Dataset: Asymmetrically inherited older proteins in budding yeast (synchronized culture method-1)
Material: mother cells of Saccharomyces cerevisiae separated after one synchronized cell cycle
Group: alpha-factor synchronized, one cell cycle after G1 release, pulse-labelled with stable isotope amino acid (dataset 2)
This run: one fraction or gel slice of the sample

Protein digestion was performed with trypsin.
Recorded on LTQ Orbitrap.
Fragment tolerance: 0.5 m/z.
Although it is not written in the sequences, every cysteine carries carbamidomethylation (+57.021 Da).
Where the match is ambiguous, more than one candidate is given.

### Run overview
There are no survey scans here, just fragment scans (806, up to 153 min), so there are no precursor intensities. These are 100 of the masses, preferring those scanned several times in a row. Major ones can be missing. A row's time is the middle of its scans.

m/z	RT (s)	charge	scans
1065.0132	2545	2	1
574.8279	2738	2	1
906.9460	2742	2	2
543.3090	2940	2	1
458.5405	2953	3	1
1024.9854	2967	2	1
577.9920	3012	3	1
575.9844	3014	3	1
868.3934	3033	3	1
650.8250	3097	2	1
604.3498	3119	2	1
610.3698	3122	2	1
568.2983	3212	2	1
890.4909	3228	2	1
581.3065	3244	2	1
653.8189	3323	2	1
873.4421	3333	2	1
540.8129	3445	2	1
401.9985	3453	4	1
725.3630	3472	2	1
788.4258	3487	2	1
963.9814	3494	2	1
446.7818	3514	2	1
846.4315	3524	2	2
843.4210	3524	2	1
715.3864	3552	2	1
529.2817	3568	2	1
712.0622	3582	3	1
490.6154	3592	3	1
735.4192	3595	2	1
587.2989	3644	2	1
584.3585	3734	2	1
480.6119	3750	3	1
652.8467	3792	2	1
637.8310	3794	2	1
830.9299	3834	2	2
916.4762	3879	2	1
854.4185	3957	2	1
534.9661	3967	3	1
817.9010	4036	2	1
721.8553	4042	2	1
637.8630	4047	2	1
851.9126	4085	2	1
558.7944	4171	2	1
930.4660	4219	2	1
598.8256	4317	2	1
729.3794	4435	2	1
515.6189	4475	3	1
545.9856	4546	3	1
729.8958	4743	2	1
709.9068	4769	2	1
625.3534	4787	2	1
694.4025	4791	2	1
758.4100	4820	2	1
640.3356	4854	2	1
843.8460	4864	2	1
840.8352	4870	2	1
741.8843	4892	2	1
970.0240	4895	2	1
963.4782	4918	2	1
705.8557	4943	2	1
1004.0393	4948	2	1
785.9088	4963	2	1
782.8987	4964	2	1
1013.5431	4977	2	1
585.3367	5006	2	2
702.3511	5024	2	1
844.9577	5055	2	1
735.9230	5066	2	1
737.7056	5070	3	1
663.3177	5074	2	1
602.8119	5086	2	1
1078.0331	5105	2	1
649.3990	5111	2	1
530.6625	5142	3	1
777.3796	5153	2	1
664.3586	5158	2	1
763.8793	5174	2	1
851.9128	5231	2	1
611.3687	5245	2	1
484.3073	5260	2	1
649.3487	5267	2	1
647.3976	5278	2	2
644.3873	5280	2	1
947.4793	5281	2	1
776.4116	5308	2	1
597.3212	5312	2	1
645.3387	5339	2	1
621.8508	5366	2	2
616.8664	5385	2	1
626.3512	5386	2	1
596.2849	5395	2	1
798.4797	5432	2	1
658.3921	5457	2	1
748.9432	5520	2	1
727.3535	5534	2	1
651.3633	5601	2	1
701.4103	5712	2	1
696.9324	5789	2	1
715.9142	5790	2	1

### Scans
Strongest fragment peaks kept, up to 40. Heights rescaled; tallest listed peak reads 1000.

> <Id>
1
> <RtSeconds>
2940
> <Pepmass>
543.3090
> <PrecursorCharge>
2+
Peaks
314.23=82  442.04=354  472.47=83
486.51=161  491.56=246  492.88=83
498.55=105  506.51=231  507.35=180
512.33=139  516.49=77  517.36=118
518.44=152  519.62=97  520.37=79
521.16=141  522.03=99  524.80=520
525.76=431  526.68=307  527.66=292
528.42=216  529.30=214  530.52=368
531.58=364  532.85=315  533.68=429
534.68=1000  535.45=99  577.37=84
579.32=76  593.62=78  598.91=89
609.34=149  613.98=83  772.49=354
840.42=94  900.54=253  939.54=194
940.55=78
Ranking:
1. NAQYHLLVK - 99%
Explained peaks:
- b3, 314.23
- y4, 472.47
- y8++, 486.51
- p-H2O++, 534.68
- y5, 609.34
- y6, 772.49
- b7, 840.42
- y7, 900.54
- b8, 939.54
- b8 M+1, 940.55

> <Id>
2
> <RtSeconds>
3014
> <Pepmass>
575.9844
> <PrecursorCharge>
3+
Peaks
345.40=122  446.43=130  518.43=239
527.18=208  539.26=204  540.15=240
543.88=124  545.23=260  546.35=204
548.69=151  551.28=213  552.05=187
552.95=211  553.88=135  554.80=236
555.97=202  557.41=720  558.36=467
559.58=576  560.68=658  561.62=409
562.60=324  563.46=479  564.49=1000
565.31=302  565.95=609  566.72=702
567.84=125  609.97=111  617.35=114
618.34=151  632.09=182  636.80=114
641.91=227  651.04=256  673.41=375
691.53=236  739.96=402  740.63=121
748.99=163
Ranking:
1. TKPVPLSDSQINTPTK - 99%
Explained peaks:
- y3, 345.40
- y4, 446.43
- b10++, 527.18
- b6-H2O, 618.34
- y12++, 651.04
- y6, 673.41
- b13++ or y13-H2O++, 691.53
- b14++, 739.96
- y14++, 748.99

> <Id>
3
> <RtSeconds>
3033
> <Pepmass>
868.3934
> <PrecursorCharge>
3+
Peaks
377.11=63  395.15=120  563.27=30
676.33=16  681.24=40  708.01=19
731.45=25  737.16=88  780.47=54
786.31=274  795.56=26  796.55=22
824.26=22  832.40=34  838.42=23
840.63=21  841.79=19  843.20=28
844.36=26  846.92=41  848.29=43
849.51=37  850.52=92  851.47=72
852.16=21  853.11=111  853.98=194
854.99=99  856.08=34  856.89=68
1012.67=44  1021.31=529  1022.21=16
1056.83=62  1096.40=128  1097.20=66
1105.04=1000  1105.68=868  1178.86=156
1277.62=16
Ranking:
1. CSFPAPSNSQIHTANSNNNVNSSR - 90%
Explained peaks:
- b3-H2O, 377.11
- b3, 395.15
- b5, 563.27
- y6, 676.33
- y19+++, 681.24
- y21+++, 737.16
- y22+++, 786.31
- b16++, 850.52
- y19++ or b19++, 1021.31
- y20++, 1056.83
- y21-H2O++ or y21-NH3++, 1096.40
- y21++, 1105.04
- y22++, 1178.86
- y12, 1277.62

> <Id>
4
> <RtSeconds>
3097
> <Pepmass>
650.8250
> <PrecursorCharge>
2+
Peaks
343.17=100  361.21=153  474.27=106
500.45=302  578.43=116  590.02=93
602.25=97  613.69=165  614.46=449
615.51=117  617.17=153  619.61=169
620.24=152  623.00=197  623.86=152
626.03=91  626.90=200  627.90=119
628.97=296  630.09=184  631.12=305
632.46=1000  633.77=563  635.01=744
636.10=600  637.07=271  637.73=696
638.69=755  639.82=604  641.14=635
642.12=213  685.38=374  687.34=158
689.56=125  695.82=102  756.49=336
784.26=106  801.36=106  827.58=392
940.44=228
Ranking:
1. CSIIAAANPNGGR - 99%
Explained peaks:
- b3-H2O, 343.17
- b3, 361.21
- b4, 474.27
- y5, 500.45
- y6, 614.46
- y6 M+1, 615.51
- y7, 685.38
- b7, 687.34
- y8, 756.49
- b8, 801.36
- y9, 827.58
- y10, 940.44

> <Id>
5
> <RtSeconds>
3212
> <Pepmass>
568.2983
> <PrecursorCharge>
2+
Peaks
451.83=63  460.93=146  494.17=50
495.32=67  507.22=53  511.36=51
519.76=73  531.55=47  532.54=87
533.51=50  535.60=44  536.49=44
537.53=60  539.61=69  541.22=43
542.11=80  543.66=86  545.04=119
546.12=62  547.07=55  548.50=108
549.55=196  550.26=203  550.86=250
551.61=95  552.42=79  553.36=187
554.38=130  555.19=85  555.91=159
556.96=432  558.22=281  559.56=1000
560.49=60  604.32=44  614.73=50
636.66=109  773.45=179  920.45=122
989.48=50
Ranking:
1. NTFHTQIFK - 99%
Explained peaks:
- y7++, 460.93
- y8++, 511.36
- p-H2O++, 559.56
- y6, 773.45
- y7, 920.45
- b8, 989.48

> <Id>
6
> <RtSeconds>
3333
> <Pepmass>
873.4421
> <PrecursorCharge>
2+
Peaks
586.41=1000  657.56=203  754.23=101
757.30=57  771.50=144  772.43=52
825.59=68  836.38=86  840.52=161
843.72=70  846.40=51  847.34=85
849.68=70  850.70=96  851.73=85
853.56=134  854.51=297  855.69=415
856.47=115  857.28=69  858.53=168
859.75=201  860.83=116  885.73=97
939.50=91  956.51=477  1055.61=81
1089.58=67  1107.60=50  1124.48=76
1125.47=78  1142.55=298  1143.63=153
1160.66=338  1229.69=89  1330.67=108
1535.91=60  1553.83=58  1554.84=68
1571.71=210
Ranking:
1. SQSLTSSVANNAPQSVR - 99%
Explained peaks:
- y5, 586.41
- y6, 657.56
- y7, 771.50
- b9-H2O, 843.72
- y8, 885.73
- y9-NH3, 939.50
- y9, 956.51
- y10, 1055.61
- b11, 1089.58
- y11-H2O, 1124.48
- y11-NH3, 1125.47
- y11 or b12-H2O, 1142.55
- b12, 1160.66
- y12, 1229.69
- y13, 1330.67
- b16-H2O, 1553.83
- b16-NH3, 1554.84
- b16, 1571.71

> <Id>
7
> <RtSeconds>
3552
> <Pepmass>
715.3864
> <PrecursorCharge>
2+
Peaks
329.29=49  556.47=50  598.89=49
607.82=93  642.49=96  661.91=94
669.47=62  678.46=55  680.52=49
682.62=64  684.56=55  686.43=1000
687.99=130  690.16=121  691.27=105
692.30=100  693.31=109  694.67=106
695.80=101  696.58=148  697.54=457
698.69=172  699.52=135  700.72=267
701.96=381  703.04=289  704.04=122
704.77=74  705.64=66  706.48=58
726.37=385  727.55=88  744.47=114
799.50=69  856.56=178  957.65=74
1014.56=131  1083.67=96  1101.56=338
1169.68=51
Ranking:
1. NTISGTGIPTGGINK - 99%
Explained peaks:
- b3, 329.29
- b6-H2O, 556.47
- y13-H2O++, 598.89
- y13++, 607.82
- y7-NH3, 669.47
- y7, 686.43
- b8-H2O, 726.37
- b8-H2O M+1, 727.55
- b8, 744.47
- y8, 799.50
- y9, 856.56
- y10, 957.65
- y11, 1014.56
- y12-H2O, 1083.67
- y12, 1101.56
- b13, 1169.68

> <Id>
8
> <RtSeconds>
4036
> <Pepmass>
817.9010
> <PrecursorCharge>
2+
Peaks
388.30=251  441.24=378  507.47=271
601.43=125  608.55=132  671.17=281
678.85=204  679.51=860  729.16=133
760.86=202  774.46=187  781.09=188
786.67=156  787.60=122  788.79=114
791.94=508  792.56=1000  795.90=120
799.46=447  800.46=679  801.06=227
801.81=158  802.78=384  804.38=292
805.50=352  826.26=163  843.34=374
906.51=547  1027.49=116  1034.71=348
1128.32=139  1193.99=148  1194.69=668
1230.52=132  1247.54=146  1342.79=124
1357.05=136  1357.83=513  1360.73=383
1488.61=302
Ranking:
1. NYYCQNPSTLIQK(+6.02) - 99%
Explained peaks:
- b3, 441.24
- y4, 507.47
- b4, 601.43
- y5, 608.55
- y11++, 679.51
- y12++, 760.86
- y7-H2O, 774.46
- y7, 792.56
- b6-NH3, 826.26
- b6, 843.34
- y8, 906.51
- b8, 1027.49
- y9, 1034.71
- y10, 1194.69
- y11, 1357.83

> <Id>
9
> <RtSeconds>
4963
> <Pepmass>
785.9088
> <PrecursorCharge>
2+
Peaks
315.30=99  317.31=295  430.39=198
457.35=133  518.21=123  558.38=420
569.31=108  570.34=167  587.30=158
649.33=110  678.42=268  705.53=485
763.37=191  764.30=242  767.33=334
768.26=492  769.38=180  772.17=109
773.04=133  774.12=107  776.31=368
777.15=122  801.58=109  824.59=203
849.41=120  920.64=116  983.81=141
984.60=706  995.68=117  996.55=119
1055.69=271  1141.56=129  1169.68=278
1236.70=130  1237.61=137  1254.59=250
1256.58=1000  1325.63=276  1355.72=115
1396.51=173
Ranking:
1. NTVSNACLFQIAAR(+6.02) - 90%
Explained peaks:
- b3, 315.30
- b6-H2O, 569.31
- b6-NH3, 570.34
- b6, 587.30
- y12++, 678.42
- y7, 824.59
- y8, 984.60
- y9, 1055.69
- y10, 1169.68
- y11, 1256.58
- y12, 1355.72

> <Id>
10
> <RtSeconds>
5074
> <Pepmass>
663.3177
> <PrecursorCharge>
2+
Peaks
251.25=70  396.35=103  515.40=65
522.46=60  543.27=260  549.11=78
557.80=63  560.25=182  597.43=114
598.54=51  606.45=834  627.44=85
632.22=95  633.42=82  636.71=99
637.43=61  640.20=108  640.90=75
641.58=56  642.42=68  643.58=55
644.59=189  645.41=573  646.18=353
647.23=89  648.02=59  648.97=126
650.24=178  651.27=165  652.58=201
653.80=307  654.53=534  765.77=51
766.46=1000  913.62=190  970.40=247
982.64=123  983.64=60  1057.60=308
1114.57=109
Ranking:
1. NPGSGFPFGNGFK - 99%
Explained peaks:
- b3-H2O, 251.25
- y5, 522.46
- b6-NH3, 543.27
- y11++, 557.80
- b6, 560.25
- y12-H2O++, 597.43
- y12++, 606.45
- p-H2O++, 654.53
- y7, 766.46
- y8, 913.62
- y9, 970.40
- y10, 1057.60
- y11, 1114.57

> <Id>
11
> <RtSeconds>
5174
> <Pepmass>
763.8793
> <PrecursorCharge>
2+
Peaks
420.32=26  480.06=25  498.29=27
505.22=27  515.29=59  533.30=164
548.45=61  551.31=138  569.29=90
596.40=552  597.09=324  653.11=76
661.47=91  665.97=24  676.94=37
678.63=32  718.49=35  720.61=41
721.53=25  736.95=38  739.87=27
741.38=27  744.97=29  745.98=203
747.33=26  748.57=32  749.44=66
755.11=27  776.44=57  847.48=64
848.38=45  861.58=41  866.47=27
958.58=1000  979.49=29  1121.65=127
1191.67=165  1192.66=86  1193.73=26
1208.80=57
Ranking:
1. SSGSSYPSLLQCLK - 99%
Explained peaks:
- y3, 420.32
- y4, 548.45
- b6-H2O, 551.31
- b6, 569.29
- y5, 661.47
- y12++, 676.94
- y13++, 720.61
- p-H2O++, 755.11
- y7, 861.58
- b9, 866.47
- y8, 958.58
- b10, 979.49
- y9, 1121.65
- y10-NH3, 1191.67
- y10-NH3 M+1, 1192.66
- y10, 1208.80

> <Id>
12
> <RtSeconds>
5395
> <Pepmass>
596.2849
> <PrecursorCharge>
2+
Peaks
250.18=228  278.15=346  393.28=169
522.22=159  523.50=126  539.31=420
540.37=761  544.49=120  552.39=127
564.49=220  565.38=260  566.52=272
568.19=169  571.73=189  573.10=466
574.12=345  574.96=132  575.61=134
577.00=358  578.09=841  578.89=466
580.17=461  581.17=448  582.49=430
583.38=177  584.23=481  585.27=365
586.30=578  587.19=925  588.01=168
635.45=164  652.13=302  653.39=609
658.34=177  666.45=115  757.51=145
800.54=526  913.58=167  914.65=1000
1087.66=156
Ranking:
1. NYNFIFMSR - 99%
Explained peaks:
- a2, 250.18
- b2, 278.15
- y3, 393.28
- b4-NH3, 522.22
- b4, 539.31
- y4, 540.37
- p-H2O++, 587.19
- y5-H2O or b5-NH3, 635.45
- y5, 653.39
- y6, 800.54
- y7, 914.65

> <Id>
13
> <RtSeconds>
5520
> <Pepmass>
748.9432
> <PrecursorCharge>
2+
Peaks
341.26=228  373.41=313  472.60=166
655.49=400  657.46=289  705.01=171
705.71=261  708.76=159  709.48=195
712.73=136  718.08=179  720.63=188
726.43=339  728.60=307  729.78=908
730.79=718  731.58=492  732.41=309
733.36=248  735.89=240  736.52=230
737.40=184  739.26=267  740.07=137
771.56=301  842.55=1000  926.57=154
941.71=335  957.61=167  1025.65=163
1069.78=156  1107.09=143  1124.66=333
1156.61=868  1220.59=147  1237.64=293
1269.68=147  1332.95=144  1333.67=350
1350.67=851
Ranking:
1. NLISQVANGQVLIK - 99%
Explained peaks:
- b3, 341.26
- y3, 373.41
- y4, 472.60
- b6, 655.49
- y6, 657.46
- b7-NH3, 709.48
- b7, 726.43
- y7, 771.56
- y8, 842.55
- y9, 941.71
- b10, 1025.65
- y10, 1069.78
- b11, 1124.66
- y11, 1156.61
- b12-NH3, 1220.59
- b12, 1237.64
- y12, 1269.68
- b13-H2O, 1332.95
- b13, 1350.67

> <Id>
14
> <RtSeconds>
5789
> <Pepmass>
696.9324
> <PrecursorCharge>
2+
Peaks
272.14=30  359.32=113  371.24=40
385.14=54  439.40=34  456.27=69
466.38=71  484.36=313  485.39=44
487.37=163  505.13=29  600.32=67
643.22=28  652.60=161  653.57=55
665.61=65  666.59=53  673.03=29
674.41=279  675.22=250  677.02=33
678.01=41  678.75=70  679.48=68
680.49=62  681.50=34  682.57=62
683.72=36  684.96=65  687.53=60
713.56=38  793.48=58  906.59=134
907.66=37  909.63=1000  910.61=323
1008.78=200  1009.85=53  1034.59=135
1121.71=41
Ranking:
1. TGLIVPVLLQPSR - 99%
Explained peaks:
- b3, 272.14
- y3, 359.32
- b4, 385.14
- a5, 456.27
- b5-H2O, 466.38
- b5, 484.36
- b5 M+1, 485.39
- y4, 487.37
- y5, 600.32
- a7, 652.60
- y6, 713.56
- b8, 793.48
- b9, 906.59
- b9 M+1, 907.66
- y8, 909.63
- y8 M+1, 910.61
- y9, 1008.78
- y9 M+1, 1009.85
- b10, 1034.59
- y10, 1121.71

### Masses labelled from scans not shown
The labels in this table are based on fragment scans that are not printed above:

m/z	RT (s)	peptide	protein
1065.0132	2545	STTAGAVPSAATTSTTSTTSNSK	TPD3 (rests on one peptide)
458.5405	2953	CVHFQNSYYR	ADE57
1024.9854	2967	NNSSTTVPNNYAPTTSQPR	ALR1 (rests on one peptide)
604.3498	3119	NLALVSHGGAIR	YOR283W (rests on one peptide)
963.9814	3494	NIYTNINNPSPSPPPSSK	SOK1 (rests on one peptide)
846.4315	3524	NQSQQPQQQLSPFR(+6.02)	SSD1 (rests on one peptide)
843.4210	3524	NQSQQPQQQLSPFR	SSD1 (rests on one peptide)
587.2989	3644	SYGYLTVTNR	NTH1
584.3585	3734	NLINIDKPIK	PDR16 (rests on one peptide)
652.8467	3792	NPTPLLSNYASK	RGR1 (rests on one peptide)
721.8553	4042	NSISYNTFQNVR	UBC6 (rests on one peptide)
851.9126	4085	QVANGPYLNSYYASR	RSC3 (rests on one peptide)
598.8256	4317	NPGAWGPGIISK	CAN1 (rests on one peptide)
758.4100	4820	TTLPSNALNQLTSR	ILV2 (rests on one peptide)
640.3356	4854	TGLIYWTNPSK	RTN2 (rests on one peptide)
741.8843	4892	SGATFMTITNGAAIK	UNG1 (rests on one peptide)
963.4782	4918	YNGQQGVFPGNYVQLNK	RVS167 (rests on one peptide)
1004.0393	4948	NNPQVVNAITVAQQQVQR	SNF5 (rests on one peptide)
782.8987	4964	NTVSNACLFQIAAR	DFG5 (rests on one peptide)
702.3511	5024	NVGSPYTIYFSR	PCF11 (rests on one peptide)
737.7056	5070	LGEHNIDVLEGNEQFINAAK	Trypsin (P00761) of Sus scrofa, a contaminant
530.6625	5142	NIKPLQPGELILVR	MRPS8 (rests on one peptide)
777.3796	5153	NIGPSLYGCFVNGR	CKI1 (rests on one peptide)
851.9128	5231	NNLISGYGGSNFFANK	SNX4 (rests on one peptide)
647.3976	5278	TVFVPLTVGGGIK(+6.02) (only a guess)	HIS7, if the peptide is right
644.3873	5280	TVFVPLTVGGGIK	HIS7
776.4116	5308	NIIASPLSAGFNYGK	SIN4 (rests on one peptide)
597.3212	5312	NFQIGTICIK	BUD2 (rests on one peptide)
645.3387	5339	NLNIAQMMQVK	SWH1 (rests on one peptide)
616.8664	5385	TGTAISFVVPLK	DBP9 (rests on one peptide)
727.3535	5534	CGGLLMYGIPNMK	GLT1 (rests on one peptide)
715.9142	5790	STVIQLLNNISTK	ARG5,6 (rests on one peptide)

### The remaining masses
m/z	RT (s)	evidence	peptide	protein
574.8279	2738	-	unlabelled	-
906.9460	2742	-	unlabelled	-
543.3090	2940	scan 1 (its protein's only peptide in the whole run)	NAQYHLLVK	RPN7 (rests on one peptide)
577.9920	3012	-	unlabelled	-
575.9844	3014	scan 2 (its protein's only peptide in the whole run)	TKPVPLSDSQINTPTK	UBA2 (rests on one peptide)
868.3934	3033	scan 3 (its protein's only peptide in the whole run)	CSFPAPSNSQIHTANSNNNVNSSR	NRP1 (rests on one peptide)
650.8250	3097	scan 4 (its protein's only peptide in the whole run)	CSIIAAANPNGGR	MCM2 (rests on one peptide)
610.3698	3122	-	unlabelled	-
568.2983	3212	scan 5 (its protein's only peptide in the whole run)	NTFHTQIFK	GDH2 (rests on one peptide)
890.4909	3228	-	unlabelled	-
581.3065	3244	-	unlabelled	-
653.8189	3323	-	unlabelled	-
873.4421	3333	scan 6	SQSLTSSVANNAPQSVR	EDE1
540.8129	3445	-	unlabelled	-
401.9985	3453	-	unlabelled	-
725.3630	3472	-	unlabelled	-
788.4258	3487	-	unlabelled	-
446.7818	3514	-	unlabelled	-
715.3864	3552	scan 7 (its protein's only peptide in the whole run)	NTISGTGIPTGGINK	NDC80 (rests on one peptide)
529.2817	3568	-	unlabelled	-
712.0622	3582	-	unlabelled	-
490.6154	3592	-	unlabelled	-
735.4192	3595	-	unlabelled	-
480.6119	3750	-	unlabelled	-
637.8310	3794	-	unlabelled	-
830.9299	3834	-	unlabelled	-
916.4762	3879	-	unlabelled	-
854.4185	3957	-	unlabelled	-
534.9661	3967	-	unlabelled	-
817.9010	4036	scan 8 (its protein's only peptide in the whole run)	NYYCQNPSTLIQK(+6.02)	CCL1 (rests on one peptide)
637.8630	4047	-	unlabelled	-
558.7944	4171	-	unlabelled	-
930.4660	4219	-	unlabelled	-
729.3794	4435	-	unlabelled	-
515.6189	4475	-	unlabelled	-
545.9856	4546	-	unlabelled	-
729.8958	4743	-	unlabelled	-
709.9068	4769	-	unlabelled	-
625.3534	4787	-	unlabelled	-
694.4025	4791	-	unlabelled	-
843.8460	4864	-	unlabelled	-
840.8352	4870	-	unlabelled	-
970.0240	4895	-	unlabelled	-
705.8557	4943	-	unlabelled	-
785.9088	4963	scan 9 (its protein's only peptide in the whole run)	NTVSNACLFQIAAR(+6.02)	DFG5 (rests on one peptide)
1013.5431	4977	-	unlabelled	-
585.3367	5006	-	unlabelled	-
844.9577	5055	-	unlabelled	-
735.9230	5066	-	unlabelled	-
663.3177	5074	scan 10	NPGSGFPFGNGFK	JEM1
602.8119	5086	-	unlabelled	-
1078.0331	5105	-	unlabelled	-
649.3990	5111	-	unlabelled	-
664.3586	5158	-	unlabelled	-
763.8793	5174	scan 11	SSGSSYPSLLQCLK	Trypsin (P00761) of Sus scrofa, a contaminant
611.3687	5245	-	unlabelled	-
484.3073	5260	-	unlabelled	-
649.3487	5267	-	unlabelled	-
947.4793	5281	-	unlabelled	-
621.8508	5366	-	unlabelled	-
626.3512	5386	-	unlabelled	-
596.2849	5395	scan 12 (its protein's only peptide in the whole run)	NYNFIFMSR	CST26 (rests on one peptide)
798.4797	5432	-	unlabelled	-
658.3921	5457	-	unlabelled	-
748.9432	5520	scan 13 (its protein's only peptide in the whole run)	NLISQVANGQVLIK	OST1 (rests on one peptide)
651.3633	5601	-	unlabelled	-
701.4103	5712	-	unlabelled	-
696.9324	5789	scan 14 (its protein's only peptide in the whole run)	TGLIVPVLLQPSR	SST2 (rests on one peptide)

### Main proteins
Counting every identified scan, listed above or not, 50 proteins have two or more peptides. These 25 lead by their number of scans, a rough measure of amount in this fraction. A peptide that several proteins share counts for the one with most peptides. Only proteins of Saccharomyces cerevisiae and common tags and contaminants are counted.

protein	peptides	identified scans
Pyruvate decarboxylase isozyme 1 (PDC1, P06169)	5	10
Large ribosomal subunit protein eL8A (RPL8A, P17076)	2	9
Fatty acid synthase subunit beta (FAS1, P07149)	4	6
Pentafunctional AROM polypeptide (ARO1, P08566)	4	5
Polyadenylate-binding protein, cytoplasmic and nuclear (PAB1, P04147)	3	5
C-1-tetrahydrofolate synthase, cytoplasmic (ADE3, P07245)	4	4
Cysteine--tRNA ligase (YNL247W, P53852)	3	4
Nucleoporin NUP2 (NUP2, P32499)	3	4
Glyceraldehyde-3-phosphate dehydrogenase 2 (TDH2, P00358) (or a close relative)	3	4
Cell division control protein 48 (CDC48, P25694)	3	4
Conserved oligomeric Golgi complex subunit 4 (COG4, Q06096)	2	3
Eukaryotic translation initiation factor 3 subunit A (RPG1, P38249)	2	3
Large ribosomal subunit protein uL4A (RPL4A, P10664)	2	3
DnaJ-like chaperone JEM1 (JEM1, P40358)	2	3
E3 ubiquitin-protein ligase listerin (RKR1, Q04781)	2	3
Exosome complex component RRP4 (RRP4, P38792)	2	3
Imidazole glycerol phosphate synthase hisHF (HIS7, P33734)	2	3
Alcohol dehydrogenase 1 (ADH1, P00330)	2	3
Nicotinate phosphoribosyltransferase (NPT1, P39683)	2	3
D-2-hydroxyglutarate--pyruvate transhydrogenase DLD3 (DLD3, P39976)	2	3
Bifunctional purine biosynthetic protein ADE5,7 (ADE57, P07244)	2	3
Isoleucine--tRNA ligase, cytoplasmic (ILS1, P09436)	2	3
Protein SCP160 (SCP160, P06105)	2	3
Nucleoside diphosphate kinase (YNK1, P36010)	2	2
COPII coat assembly protein SEC16 (SEC16, P48415)	2	2